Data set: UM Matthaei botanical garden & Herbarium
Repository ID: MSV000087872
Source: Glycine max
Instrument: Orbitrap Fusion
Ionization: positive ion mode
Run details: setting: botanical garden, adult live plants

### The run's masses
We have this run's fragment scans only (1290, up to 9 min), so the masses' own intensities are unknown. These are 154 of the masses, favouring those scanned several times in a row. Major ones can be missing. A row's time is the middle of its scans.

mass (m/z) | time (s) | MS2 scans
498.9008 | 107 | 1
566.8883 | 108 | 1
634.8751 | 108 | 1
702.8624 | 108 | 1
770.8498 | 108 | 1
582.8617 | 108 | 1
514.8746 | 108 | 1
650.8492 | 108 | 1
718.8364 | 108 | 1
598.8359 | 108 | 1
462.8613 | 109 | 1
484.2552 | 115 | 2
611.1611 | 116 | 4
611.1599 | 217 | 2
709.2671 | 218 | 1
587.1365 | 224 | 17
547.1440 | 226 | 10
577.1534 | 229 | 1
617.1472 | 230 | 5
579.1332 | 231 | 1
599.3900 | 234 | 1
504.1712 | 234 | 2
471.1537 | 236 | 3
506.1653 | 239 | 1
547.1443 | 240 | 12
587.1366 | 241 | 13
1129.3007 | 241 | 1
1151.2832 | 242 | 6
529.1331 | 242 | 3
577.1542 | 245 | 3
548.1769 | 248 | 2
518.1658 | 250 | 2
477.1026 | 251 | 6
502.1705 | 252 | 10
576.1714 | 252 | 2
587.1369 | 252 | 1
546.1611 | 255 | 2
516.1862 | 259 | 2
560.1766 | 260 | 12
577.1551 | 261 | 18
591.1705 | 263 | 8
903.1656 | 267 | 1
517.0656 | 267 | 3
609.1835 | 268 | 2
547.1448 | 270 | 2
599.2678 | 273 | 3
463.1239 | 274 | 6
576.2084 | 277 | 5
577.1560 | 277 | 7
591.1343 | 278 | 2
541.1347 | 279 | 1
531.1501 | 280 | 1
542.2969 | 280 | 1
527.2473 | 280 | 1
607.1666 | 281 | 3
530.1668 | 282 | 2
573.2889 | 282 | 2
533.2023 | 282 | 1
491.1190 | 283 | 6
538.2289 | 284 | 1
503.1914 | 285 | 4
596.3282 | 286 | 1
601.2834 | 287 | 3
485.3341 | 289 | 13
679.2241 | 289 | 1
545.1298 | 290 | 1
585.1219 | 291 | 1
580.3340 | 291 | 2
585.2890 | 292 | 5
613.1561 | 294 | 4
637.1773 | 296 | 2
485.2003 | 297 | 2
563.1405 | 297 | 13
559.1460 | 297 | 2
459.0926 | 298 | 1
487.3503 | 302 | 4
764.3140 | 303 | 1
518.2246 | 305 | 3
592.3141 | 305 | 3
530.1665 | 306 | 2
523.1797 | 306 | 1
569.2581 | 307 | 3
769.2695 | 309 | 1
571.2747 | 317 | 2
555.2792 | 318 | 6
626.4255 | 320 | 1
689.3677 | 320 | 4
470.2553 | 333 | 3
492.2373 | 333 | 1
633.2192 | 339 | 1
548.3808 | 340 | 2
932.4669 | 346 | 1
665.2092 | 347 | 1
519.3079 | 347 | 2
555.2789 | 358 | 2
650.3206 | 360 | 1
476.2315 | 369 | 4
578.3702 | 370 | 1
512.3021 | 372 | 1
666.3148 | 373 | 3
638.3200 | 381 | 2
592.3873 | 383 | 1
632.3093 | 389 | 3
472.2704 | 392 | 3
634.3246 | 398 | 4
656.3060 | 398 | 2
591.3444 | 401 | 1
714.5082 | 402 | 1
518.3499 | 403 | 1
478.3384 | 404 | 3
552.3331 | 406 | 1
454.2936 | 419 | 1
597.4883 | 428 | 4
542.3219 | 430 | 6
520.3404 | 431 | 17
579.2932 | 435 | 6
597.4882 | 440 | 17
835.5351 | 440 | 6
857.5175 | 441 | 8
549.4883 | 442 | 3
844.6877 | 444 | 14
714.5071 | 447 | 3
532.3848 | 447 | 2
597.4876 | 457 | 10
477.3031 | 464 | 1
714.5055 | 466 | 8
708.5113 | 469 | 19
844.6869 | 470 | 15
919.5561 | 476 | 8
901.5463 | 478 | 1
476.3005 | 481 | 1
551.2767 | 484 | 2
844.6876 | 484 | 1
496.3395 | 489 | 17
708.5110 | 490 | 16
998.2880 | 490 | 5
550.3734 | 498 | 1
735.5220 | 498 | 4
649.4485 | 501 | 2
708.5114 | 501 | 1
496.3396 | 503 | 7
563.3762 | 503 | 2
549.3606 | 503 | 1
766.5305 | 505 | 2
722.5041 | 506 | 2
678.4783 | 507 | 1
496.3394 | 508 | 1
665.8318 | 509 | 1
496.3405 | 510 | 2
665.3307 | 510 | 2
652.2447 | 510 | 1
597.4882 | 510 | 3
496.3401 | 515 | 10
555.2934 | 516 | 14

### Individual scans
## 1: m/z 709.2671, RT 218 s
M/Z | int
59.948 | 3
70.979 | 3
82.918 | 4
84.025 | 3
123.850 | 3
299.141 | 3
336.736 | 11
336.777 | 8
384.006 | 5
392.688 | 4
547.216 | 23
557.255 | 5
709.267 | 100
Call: [M+Na]+ of C32H46O16; a weak lead is Secoisolariciresinol diglucoside, COc1cc(CC(COC2OC(CO)C(O)C(O)C2O)C(COC2OC(CO)C(O)C(O)C2O)Cc2ccc(O)c(OC)c2)ccc1O or something close to it.

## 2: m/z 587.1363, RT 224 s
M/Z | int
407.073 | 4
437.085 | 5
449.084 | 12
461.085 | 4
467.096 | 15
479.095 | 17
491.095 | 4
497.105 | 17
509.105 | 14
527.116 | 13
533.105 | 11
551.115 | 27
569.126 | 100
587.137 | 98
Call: Formula C26H28O14, ion [M+Na]+. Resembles Schaftoside (O=c1cc(-c2ccc(O)cc2)oc2c(C3OCC(O)C(O)C3O)c(O)c(C3OC(CO)C(O)C(O)C3O)c(O)c12) but not peak for peak; possibly an isomer. Alternative with the same formula: Isoschaftoside (O=c1cc(-c2ccc(O)cc2)oc2c(C3OC(CO)C(O)C(O)C3O)c(O)c(C3OCC(O)C(O)C3O)c(O)c12). Compound class: Phenylpropanoids and polyketides > Flavonoids.
Peak formulas, by exact mass: 587.137 C26H28NaO14+ precursor | 569.126 C26H26NaO13+ loss of H2O | 527.116 C24H24NaO12+ loss of C2H4O2 | 509.105 C24H22NaO11+ loss of C2H6O3 | 497.105 C23H22NaO11+ loss of C3H6O3 | 479.095 C23H20NaO10+ | 449.084 C22H18NaO9+ | 437.085 C21H18NaO9+ | 407.073 C20H16NaO8+

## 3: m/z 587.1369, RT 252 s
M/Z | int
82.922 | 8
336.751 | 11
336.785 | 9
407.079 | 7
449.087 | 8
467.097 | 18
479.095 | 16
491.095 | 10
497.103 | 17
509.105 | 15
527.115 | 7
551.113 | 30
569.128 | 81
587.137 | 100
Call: [M+Na]+ of C26H28O14; a weak lead is CC1OC(Oc2c(-c3ccc(O)cc3)oc3cc(OC4OC(CO)C(O)C4O)cc(O)c3c2=O)C(O)C(O)C1O or something close to it. Estimated probability 0.50. Likely class: Flavonoids. A better scan would help confirm this.
Peak formulas, by exact mass: 587.137 C26H28NaO14+ precursor | 569.128 C26H26NaO13+ loss of H2O | 527.115 C24H24NaO12+ loss of C2H4O2 | 509.105 C24H22NaO11+ loss of C2H6O3 | 449.087 C24H17O9+ | 407.079 C13H20NaO13+
Candidates for C26H28O14 [M+Na]+, with the chance of each: CC1OC(Oc2c(-c3ccc(O)cc3)oc3cc(OC4OC(CO)C(O)C4O)cc(O)c3c2=O)C(O)C(O)C1O, p=0.13 | Kaenpferol 3-xyloside 7-rhamnoside, CC1OC(Oc2cc(O)c3c(=O)c(OC4OCC(O)C(O)C4O)c(-c4ccc(O)cc4)oc3c2)C(O)C(O)C1O, p=0.08 | Kaempferol 3-arabinofuranoside-7-rhamnoside, CC1OC(Oc2cc(O)c3c(=O)c(OC4OC(CO)C(O)C4O)c(-c4ccc(O)cc4)oc3c2)C(O)C(O)C1O, p=0.05 | CC1OC(Oc2c(-c3ccc(O)cc3)oc3cc(OC4OCC(O)C(O)C4O)cc(O)c3c2=O)C(O)C(O)C1O, p=0.04 | other, p=0.70

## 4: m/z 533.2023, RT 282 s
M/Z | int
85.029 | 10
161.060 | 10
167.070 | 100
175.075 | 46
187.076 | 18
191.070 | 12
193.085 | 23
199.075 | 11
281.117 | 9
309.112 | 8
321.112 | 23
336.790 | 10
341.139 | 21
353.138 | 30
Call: [M+H-H2O]+ of C27H34O12; a weak lead is COc1cc(C2Oc3c(OC)cc(C=CCO)cc3C2COC2OC(CO)C(O)C(O)C2O)cc(OC)c1O or something close to it. Estimated probability 0.51. Likely class: 2-arylbenzofuran flavonoids.
Peak formulas, by exact mass: 353.138 C21H21O5+ | 341.139 C20H21O5+ | 321.112 C20H17O4+ | 309.112 C19H17O4+ | 281.117 C18H17O3+ | 199.075 C13H11O2+ | 193.085 C11H13O3+ | 191.070 C11H11O3+ | 187.076 C12H11O2+ | 175.075 C11H11O2+ | 167.070 C9H11O3+ | 161.060 C10H9O2+ | 85.029 C4H5O2+

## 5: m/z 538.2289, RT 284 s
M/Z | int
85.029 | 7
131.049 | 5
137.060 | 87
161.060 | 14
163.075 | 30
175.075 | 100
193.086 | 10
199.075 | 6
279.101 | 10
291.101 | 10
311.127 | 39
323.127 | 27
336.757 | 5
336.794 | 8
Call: [M+NH4]+ of C26H32O11; a weak lead is COc1cc(C2Oc3c(OC)cc(C=CCO)cc3C2COC2OC(CO)C(O)C(O)C2O)ccc1O or something close to it. Estimated probability 0.52. Likely class: 2-arylbenzofuran flavonoids.
Peak formulas, by exact mass: 311.127 C19H19O4+ | 291.101 C19H15O3+ | 279.101 C18H15O3+ | 199.075 C13H11O2+ | 193.086 C11H13O3+ | 175.075 C11H11O2+ | 163.075 C10H11O2+ | 161.060 C10H9O2+ | 137.060 C8H9O2+ | 131.049 C9H7O+ | 85.029 C4H5O2+

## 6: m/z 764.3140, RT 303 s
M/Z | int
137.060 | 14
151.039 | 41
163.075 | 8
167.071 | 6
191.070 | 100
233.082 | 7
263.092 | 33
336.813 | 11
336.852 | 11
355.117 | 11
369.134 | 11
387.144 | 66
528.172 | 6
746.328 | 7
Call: [M+NH4]+ of C37H46O16; a weak lead is COc1cc(C2OC(c3cc(OC)c(OC(CO)C(O)c4ccc(OC5OC(CO)C(O)C(O)C5O)c(OC)c4)c(OC)c3)C3COCC23)ccc1O or something close to it. Estimated probability 0.52. Likely class: Lignan glycosides.
Peak formulas, by exact mass: 528.172 C23H30NO13+ | 387.144 C21H23O7+ | 369.134 C21H21O6+ | 355.117 C20H19O6+ | 263.092 C14H15O5+ | 233.082 C13H13O4+ | 191.070 C11H11O3+ | 167.071 C9H11O3+ | 163.075 C10H11O2+ | 151.039 C8H7O3+ | 137.060 C8H9O2+

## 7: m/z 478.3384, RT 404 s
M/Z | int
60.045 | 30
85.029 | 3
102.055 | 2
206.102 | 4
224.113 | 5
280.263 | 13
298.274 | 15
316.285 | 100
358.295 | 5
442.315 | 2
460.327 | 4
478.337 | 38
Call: Tentatively the lipid HexCer 18:0;O2 (C24H47NO8, [M+H]+). Estimated probability 0.62.
Peak formulas, by exact mass: 478.337 C24H48NO8+ precursor | 460.327 C24H46NO7+ loss of H2O | 358.295 C20H40NO4+ | 316.285 C18H38NO3+ | 298.274 C18H36NO2+ | 280.263 C18H34NO+ | 224.113 C8H18NO6+ | 206.102 C8H16NO5+ | 60.045 C2H6NO+

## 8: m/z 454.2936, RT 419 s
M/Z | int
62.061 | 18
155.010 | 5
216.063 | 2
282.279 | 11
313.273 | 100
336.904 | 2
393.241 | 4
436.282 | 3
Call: Level 3: LPE 16:0 | C21H44NO7P | [M+H]+.
Peak formulas, by exact mass: 393.241 C19H38O6P+ loss of C2H7NO | 313.273 C19H37O3+ | 282.279 C18H36NO+ | 155.010 C3H8O5P+ | 62.061 C2H8NO+

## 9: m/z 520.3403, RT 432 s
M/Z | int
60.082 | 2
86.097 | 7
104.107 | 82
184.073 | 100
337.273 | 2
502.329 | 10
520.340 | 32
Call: lysophosphatidylcholine; LPC 18:2; C26H50NO7P; [M+H]+.
Peak formulas, by exact mass: 520.340 C26H51NO7P+ precursor | 502.329 C26H49NO6P+ loss of H2O | 184.073 C5H15NO4P+ | 104.107 C5H14NO+ | 86.097 C5H12N+

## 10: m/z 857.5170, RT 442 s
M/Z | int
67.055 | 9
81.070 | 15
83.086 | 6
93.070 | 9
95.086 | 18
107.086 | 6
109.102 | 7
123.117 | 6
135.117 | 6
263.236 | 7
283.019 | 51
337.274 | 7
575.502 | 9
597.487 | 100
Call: Lipid PI 34:2 (C43H79O13P, [M+Na]+); chains and positions are not fixed. This ion alone may not settle the call. Estimated probability 0.91.
Peak formulas, by exact mass: 337.274 C21H37O3+ | 283.019 C6H13NaO9P+ | 263.236 C16H32NaO+ | 135.117 C10H15+ | 123.117 C9H15+ | 109.102 C8H13+ | 107.086 C8H11+ | 95.086 C7H11+ | 93.070 C7H9+ | 83.086 C6H11+ | 81.070 C6H9+ | 67.055 C5H7+

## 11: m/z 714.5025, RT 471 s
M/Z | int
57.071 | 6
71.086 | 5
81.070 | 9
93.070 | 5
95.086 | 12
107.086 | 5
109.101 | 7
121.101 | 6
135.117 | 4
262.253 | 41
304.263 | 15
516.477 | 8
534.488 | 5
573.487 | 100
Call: Lipid PE 34:3 (C39H72NO8P, [M+H]+); chains and positions are not fixed. Estimated probability 0.94.
Peak formulas, by exact mass: 573.487 C37H65O4+ | 534.488 C34H64NO3+ | 516.477 C34H62NO2+ | 304.263 C20H34NO+ | 262.253 C18H32N+ | 135.117 C10H15+ | 121.101 C9H13+ | 109.101 C8H13+ | 107.086 C8H11+ | 95.086 C7H11+ | 93.070 C7H9+ | 81.070 C6H9+ | 71.086 C5H11+ | 57.071 C4H9+

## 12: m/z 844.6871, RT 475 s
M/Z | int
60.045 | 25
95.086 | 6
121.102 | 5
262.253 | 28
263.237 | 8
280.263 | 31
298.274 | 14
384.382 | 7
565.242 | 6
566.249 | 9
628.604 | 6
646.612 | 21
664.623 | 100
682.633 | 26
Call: C48H94NO10+; most likely C48H93NO10 as [M+H]+. No structure assigned. Estimated probability 0.96.
Peak formulas, by exact mass: 682.633 C42H84NO5+ | 664.623 C42H82NO4+ | 646.612 C42H80NO3+ | 384.382 C24H50NO2+ | 298.274 C18H36NO2+ | 280.263 C18H34NO+ | 263.237 C18H31O+ | 262.253 C18H32N+ | 121.102 C9H13+ | 95.086 C7H11+ | 60.045 C2H6NO+

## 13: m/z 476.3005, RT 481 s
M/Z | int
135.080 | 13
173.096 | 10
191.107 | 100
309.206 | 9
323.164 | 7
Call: [M+NH4]+ of C27H38O6, probably CCCCOCCOCC(O)COc1ccc(C(C)(C)c2ccc(OCC3CO3)cc2)cc1. Estimated probability 0.78. Likely class: Benzene and substituted derivatives.
Peak formulas, by exact mass: 309.206 C18H29O4+ from *C(C)(C)c1ccc(OCC(O)COCCOCCCC)cc1 | 191.107 C12H15O2+ from *C(C)(C)c1ccc(OCC2CO2)cc1 | 173.096 C12H13O+ | 135.080 C9H11O+
Candidates for C27H38O6 [M+NH4]+, with the chance of each: CCCCOCCOCC(O)COc1ccc(C(C)(C)c2ccc(OCC3CO3)cc2)cc1, p=0.78 | other, p=0.22

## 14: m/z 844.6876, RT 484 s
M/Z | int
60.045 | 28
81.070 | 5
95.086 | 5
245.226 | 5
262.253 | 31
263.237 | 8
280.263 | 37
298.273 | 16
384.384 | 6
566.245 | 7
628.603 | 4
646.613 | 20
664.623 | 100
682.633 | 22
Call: Tentatively the lipid HexCer 42:1;O4 (C48H93NO10, [M+H]+). Estimated probability 0.62.
Peak formulas, by exact mass: 682.633 C42H84NO5+ | 664.623 C42H82NO4+ | 646.613 C42H80NO3+ | 384.384 C24H50NO2+ | 298.273 C18H36NO2+ | 280.263 C18H34NO+ | 263.237 C18H31O+ | 262.253 C18H32N+ | 245.226 C18H29+ | 95.086 C7H11+ | 81.070 C6H9+ | 60.045 C2H6NO+

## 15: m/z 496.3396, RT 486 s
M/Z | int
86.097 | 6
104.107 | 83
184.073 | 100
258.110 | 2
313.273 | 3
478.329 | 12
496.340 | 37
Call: [M+H]+ of LPC 16:0, C24H50NO7P (rule-based lipid annotation).
Peak formulas, by exact mass: 496.340 C24H51NO7P+ precursor | 478.329 C24H49NO6P+ loss of H2O | 184.073 C5H15NO4P+ | 104.107 C5H14NO+ | 86.097 C5H12N+

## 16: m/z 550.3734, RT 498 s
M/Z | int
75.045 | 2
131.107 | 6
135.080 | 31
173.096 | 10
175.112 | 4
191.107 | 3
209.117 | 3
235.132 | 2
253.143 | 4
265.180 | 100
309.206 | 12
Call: [M+NH4]+ of C31H48O7; best candidate, uncertain: CCCCOCCOCC(O)COc1ccc(C(C)(C)c2ccc(OCC(O)COCCCC)cc2)cc1. Estimated probability 0.65. Likely class: Benzene and substituted derivatives.
Peak formulas, by exact mass: 309.206 C18H29O4+ | 265.180 C16H25O3+ | 253.143 C14H21O4+ | 173.096 C12H13O+ | 135.080 C9H11O+ | 131.107 C7H15O2+
Candidates for C31H48O7 [M+NH4]+, with the chance of each: CCCCOCCOCC(O)COc1ccc(C(C)(C)c2ccc(OCC(O)COCCCC)cc2)cc1, p=0.65 | CC(C)COCCOCC(O)COc1ccc(C(C)(C)c2ccc(OCC(O)COCC(C)C)cc2)cc1 (in silico), p=0.03 | other, p=0.32

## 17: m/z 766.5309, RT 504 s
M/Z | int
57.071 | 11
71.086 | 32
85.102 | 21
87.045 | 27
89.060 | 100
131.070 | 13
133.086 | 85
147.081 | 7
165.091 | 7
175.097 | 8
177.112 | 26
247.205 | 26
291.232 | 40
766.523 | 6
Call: [M+NH4]+ of C39H72O13; a weak lead is CCCCCCCCCc1ccc(OCCOCCOCCOCCOCCOCCOCCOCCOCCOCCOCCOCCO)cc1 or something close to it. Estimated probability 0.52.
Peak formulas, by exact mass: 291.232 C19H31O2+ | 247.205 C17H27O+ | 177.112 C8H17O4+ | 175.097 C8H15O4+ | 165.091 C10H13O2+ | 147.081 C10H11O+ | 133.086 C6H13O3+ | 131.070 C6H11O3+ | 89.060 C4H9O2+ | 87.045 C4H7O2+ | 85.102 C6H13+ | 71.086 C5H11+ | 57.071 C4H9+
Candidates for C39H72O13 [M+NH4]+, with the chance of each: CCCCCCCCCc1ccc(OCCOCCOCCOCCOCCOCCOCCOCCOCCOCCOCCOCCO)cc1, p=0.33 | CCCCCCC(C)(C)c1ccc(OCCOCCOCCOCCOCCOCCOCCOCCOCCOCCOCCOCCO)cc1, p=0.04 | other, p=0.63

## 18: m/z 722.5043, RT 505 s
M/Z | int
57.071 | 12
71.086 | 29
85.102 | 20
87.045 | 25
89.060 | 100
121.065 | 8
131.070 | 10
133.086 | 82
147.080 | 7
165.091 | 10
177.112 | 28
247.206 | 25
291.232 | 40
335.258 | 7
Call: [M+NH4]+ of C37H68O12; a weak lead is CCCCCCCCCc1ccc(OCCOCCOCCOCCOCCOCCOCCOCCOCCOCCOCCO)cc1 or something close to it. Estimated probability 0.53. Likely class: Phenol ethers.
Peak formulas, by exact mass: 335.258 C21H35O3+ | 291.232 C19H31O2+ | 247.206 C17H27O+ | 177.112 C8H17O4+ | 165.091 C10H13O2+ | 147.080 C10H11O+ | 133.086 C6H13O3+ | 131.070 C6H11O3+ | 121.065 C8H9O+ | 89.060 C4H9O2+ | 87.045 C4H7O2+ | 85.102 C6H13+ | 71.086 C5H11+ | 57.071 C4H9+
Candidates for C37H68O12 [M+NH4]+, with the chance of each: CCCCCCCCCc1ccc(OCCOCCOCCOCCOCCOCCOCCOCCOCCOCCOCCO)cc1, p=0.37 | CCCCCCC(C)(C)c1ccc(OCCOCCOCCOCCOCCOCCOCCOCCOCCOCCOCCO)cc1, p=0.11 | CCC(C)CCC(CC)c1ccc(OCCOCCOCCOCCOCCOCCOCCOCCOCCOCCOCCO)cc1, p=0.06 | other, p=0.46

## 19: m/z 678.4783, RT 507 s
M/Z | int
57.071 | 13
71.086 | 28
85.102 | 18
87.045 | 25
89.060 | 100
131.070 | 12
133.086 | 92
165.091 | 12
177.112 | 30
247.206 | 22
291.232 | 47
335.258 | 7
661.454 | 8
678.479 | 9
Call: [M+NH4]+ of C35H64O11; a weak lead is CCCCCCCCCc1ccc(OCCOCCOCCOCCOCCOCCOCCOCCOCCOCCO)cc1 or something close to it. Estimated probability 0.52.
Peak formulas, by exact mass: 678.479 C35H68NO11+ precursor | 661.454 C35H65O11+ loss of NH3 | 335.258 C21H35O3+ | 291.232 C19H31O2+ | 247.206 C17H27O+ | 177.112 C8H17O4+ | 165.091 C10H13O2+ | 133.086 C6H13O3+ | 131.070 C6H11O3+ | 89.060 C4H9O2+ | 87.045 C4H7O2+ | 85.102 C6H13+ | 71.086 C5H11+ | 57.071 C4H9+
Candidates for C35H64O11 [M+NH4]+, with the chance of each: CCCCCCCCCc1ccc(OCCOCCOCCOCCOCCOCCOCCOCCOCCOCCO)cc1, p=0.18 | CCCCCCC(C)(C)c1ccc(OCCOCCOCCOCCOCCOCCOCCOCCOCCOCCO)cc1, p=0.14 | CC(C)CC(C)CC(C)c1ccc(OCCOCCOCCOCCOCCOCCOCCOCCOCCOCCO)cc1, p=0.06 | other, p=0.62

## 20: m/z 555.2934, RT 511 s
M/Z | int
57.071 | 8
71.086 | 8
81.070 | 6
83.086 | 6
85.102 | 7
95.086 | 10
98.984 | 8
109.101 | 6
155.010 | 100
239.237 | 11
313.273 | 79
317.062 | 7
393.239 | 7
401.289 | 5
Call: Lipid LPI 16:0 (C25H49O12P, [M+H-H2O]+); chains and positions are not fixed. Estimated probability 0.91.
Peak formulas, by exact mass: 401.289 C22H41O6+ | 393.239 C19H38O6P+ | 317.062 C9H18O10P+ | 313.273 C19H37O3+ | 239.237 C16H31O+ | 155.010 C3H8O5P+ | 109.101 C8H13+ | 98.984 H4O4P+ | 95.086 C7H11+ | 85.102 C6H13+ | 83.086 C6H11+ | 81.070 C6H9+ | 71.086 C5H11+ | 57.071 C4H9+

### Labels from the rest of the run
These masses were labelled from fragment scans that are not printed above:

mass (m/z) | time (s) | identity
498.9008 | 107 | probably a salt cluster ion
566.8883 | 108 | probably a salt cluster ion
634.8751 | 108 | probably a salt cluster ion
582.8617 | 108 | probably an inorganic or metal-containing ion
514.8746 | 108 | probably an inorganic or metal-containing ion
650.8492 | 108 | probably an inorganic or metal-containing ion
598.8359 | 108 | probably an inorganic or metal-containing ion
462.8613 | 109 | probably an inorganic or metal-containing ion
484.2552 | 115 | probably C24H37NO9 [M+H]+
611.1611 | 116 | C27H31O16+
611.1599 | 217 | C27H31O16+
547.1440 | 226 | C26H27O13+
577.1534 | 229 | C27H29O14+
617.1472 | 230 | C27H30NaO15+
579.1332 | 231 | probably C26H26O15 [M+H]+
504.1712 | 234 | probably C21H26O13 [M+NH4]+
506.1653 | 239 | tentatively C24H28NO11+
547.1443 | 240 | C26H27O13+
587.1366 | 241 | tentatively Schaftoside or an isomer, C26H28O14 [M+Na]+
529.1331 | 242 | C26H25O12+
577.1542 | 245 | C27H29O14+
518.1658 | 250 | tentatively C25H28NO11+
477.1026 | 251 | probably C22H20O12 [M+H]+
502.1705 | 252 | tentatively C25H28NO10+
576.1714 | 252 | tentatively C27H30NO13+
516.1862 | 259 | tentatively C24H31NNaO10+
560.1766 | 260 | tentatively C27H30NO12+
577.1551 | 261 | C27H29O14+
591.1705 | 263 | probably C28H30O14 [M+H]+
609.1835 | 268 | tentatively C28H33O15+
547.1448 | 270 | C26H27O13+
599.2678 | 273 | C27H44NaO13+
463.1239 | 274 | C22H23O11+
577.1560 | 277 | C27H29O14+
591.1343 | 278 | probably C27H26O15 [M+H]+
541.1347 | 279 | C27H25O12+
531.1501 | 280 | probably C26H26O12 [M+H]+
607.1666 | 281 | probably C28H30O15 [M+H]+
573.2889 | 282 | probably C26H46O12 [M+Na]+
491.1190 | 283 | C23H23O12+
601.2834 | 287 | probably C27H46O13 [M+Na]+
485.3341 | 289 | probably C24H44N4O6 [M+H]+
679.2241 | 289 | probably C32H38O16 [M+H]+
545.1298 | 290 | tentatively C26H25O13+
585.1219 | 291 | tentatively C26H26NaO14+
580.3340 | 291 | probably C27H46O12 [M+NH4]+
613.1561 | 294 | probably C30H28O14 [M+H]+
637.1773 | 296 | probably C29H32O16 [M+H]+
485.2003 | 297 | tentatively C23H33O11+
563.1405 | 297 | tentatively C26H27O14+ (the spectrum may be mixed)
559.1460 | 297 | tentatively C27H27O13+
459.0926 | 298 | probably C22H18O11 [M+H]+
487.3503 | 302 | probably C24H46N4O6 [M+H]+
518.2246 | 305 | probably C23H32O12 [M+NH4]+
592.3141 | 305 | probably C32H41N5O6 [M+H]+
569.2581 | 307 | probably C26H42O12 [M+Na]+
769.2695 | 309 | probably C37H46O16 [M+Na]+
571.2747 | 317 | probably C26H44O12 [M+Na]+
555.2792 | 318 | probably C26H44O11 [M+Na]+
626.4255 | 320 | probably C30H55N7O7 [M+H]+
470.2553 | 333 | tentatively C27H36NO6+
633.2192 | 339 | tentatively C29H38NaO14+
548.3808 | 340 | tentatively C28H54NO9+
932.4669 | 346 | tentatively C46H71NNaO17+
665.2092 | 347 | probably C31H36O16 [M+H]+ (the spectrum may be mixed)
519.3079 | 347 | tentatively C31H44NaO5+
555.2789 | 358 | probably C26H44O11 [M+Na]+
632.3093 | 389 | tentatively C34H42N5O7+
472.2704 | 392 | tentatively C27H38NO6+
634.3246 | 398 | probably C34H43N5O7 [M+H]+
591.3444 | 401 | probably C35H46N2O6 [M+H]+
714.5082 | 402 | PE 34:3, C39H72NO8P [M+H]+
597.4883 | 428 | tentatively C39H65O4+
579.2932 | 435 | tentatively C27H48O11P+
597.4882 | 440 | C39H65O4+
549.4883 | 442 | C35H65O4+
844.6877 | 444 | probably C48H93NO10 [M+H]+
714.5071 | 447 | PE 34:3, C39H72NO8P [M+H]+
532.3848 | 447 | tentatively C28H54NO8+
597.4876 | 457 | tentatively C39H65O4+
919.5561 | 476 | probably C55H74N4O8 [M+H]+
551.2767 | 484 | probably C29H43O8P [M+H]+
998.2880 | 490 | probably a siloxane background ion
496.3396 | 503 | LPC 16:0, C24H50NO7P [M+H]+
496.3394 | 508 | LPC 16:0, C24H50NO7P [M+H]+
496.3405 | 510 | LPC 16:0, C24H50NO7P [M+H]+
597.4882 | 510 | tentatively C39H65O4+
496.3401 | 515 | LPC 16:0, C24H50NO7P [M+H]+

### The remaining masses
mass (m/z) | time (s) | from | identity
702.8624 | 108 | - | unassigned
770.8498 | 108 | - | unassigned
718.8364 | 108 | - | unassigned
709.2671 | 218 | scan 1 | tentatively Secoisolariciresinol diglucoside or an isomer, C32H46O16 [M+Na]+
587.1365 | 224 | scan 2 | tentatively Schaftoside or an isomer, C26H28O14 [M+Na]+
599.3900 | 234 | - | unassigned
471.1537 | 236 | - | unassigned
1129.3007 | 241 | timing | probably [2M+H]+ of the molecule that gives 587.1366 (tentatively Schaftoside or an isomer)
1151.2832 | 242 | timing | probably [2M+Na]+ of the molecule that gives 587.1366 (tentatively Schaftoside or an isomer)
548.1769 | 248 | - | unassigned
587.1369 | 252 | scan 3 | tentatively CC1OC(Oc2c(-c3ccc(O)cc3)oc3cc(OC4OC(CO)C(O)C4O)cc(O)c3c2=O)C(O)C(O)C1O or an isomer, C26H28O14 [M+Na]+
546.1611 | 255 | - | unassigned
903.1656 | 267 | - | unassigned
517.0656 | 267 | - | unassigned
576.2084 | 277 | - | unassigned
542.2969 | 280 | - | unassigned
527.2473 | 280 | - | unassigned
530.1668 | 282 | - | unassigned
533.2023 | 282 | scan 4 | tentatively COc1cc(C2Oc3c(OC)cc(C=CCO)cc3C2COC2OC(CO)C(O)C(O)C2O)cc(OC)c1O or an isomer, C27H34O12 [M+H-H2O]+
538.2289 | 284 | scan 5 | tentatively COc1cc(C2Oc3c(OC)cc(C=CCO)cc3C2COC2OC(CO)C(O)C(O)C2O)ccc1O or an isomer, C26H32O11 [M+NH4]+
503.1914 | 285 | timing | probably [M+H-H2O]+ of the molecule that gives 538.2289 (C26H32O11)
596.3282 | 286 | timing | probably [M+NH4]+ of the molecule that gives 601.2834 (C27H46O13)
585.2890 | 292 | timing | probably [M+Na]+ of the molecule that gives 580.3340 (C27H46O12)
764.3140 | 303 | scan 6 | tentatively COc1cc(C2OC(c3cc(OC)c(OC(CO)C(O)c4ccc(OC5OC(CO)C(O)C(O)C5O)c(OC)c4)c(OC)c3)C3COCC23)ccc1O or an isomer, C37H46O16 [M+NH4]+
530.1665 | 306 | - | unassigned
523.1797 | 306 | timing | probably [M+Na]+ of the molecule that gives 518.2246 (C23H32O12)
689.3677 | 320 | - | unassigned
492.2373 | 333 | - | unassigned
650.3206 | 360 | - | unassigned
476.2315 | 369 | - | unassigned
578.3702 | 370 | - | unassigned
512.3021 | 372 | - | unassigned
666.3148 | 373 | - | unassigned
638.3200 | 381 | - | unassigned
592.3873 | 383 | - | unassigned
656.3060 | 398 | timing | probably [M+Na]+ of the molecule that gives 634.3246 (C34H43N5O7)
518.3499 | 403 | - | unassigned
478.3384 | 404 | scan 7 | tentatively HexCer 18:0;O2, C24H47NO8 [M+H]+
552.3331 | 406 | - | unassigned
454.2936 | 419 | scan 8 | LPE 16:0, C21H44NO7P [M+H]+
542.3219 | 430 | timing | probably [M+Na]+ of the molecule that gives 520.3404 (LPC 18:2)
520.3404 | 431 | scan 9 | LPC 18:2, C26H50NO7P [M+H]+
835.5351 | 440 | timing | probably [M+H]+ of the molecule that gives 857.5175 (likely PI 34:2)
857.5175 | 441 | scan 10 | likely PI 34:2, C43H79O13P [M+Na]+
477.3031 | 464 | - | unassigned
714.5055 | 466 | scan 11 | PE 34:3, C39H72NO8P [M+H]+
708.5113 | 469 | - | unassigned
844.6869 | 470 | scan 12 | probably C48H93NO10 [M+H]+
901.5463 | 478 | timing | probably [M+H-H2O]+ of the molecule that gives 919.5561 (C55H74N4O8)
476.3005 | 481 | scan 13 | likely CCCCOCCOCC(O)COc1ccc(C(C)(C)c2ccc(OCC3CO3)cc2)cc1, C27H38O6 [M+NH4]+, usually a lab contaminant
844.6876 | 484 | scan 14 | tentatively HexCer 42:1;O4, C48H93NO10 [M+H]+
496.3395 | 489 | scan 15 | LPC 16:0, C24H50NO7P [M+H]+
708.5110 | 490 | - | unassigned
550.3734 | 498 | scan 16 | tentatively CCCCOCCOCC(O)COc1ccc(C(C)(C)c2ccc(OCC(O)COCCCC)cc2)cc1, C31H48O7 [M+NH4]+, usually a lab contaminant
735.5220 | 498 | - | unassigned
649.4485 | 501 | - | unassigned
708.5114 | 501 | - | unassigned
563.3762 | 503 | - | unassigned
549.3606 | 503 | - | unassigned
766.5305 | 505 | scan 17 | tentatively CCCCCCCCCc1ccc(OCCOCCOCCOCCOCCOCCOCCOCCOCCOCCOCCOCCO)cc1 or an isomer, C39H72O13 [M+NH4]+, usually a lab contaminant
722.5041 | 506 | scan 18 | tentatively CCCCCCCCCc1ccc(OCCOCCOCCOCCOCCOCCOCCOCCOCCOCCOCCO)cc1 or an isomer, C37H68O12 [M+NH4]+, usually a lab contaminant
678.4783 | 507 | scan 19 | tentatively CCCCCCCCCc1ccc(OCCOCCOCCOCCOCCOCCOCCOCCOCCOCCO)cc1 or an isomer, C35H64O11 [M+NH4]+, usually a lab contaminant
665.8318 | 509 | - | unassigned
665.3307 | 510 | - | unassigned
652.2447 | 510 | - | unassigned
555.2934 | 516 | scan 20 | LPI 16:0, C25H49O12P [M+H-H2O]+

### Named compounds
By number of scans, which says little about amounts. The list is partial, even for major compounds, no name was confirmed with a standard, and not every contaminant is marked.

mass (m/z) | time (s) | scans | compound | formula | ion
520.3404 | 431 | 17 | LPC 18:2 | C26H50NO7P | [M+H]+
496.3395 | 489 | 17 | LPC 16:0 | C24H50NO7P | [M+H]+
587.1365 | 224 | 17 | tentatively Schaftoside or an isomer | C26H28O14 | [M+Na]+
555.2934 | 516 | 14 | LPI 16:0 | C25H49O12P | [M+H-H2O]+
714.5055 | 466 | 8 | PE 34:3 | C39H72NO8P | [M+H]+
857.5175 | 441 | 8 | likely PI 34:2 | C43H79O13P | [M+Na]+
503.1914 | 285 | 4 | tentatively COc1cc(C2Oc3c(OC)cc(C=CCO)cc3C2COC2OC(CO)C(O)C(O)C2O)ccc1O or an isomer | C26H32O11 | probably [M+H-H2O]+
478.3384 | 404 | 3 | tentatively HexCer 18:0;O2 | C24H47NO8 | [M+H]+
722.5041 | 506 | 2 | tentatively CCCCCCCCCc1ccc(OCCOCCOCCOCCOCCOCCOCCOCCOCCOCCOCCO)cc1 or an isomer, usually a lab contaminant | C37H68O12 | [M+NH4]+
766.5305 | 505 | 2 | tentatively CCCCCCCCCc1ccc(OCCOCCOCCOCCOCCOCCOCCOCCOCCOCCOCCOCCO)cc1 or an isomer, usually a lab contaminant | C39H72O13 | [M+NH4]+
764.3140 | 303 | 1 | tentatively COc1cc(C2OC(c3cc(OC)c(OC(CO)C(O)c4ccc(OC5OC(CO)C(O)C(O)C5O)c(OC)c4)c(OC)c3)C3COCC23)ccc1O or an isomer | C37H46O16 | [M+NH4]+
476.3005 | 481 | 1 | likely CCCCOCCOCC(O)COc1ccc(C(C)(C)c2ccc(OCC3CO3)cc2)cc1, usually a lab contaminant | C27H38O6 | [M+NH4]+
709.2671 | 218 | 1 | tentatively Secoisolariciresinol diglucoside or an isomer | C32H46O16 | [M+Na]+
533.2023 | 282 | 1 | tentatively COc1cc(C2Oc3c(OC)cc(C=CCO)cc3C2COC2OC(CO)C(O)C(O)C2O)cc(OC)c1O or an isomer | C27H34O12 | [M+H-H2O]+
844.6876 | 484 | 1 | tentatively HexCer 42:1;O4 | C48H93NO10 | [M+H]+
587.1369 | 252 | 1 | tentatively CC1OC(Oc2c(-c3ccc(O)cc3)oc3cc(OC4OC(CO)C(O)C4O)cc(O)c3c2=O)C(O)C(O)C1O or an isomer | C26H28O14 | [M+Na]+
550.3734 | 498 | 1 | tentatively CCCCOCCOCC(O)COc1ccc(C(C)(C)c2ccc(OCC(O)COCCCC)cc2)cc1, usually a lab contaminant | C31H48O7 | [M+NH4]+
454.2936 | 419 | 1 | LPE 16:0 | C21H44NO7P | [M+H]+
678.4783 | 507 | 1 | tentatively CCCCCCCCCc1ccc(OCCOCCOCCOCCOCCOCCOCCOCCOCCOCCO)cc1 or an isomer, usually a lab contaminant | C35H64O11 | [M+NH4]+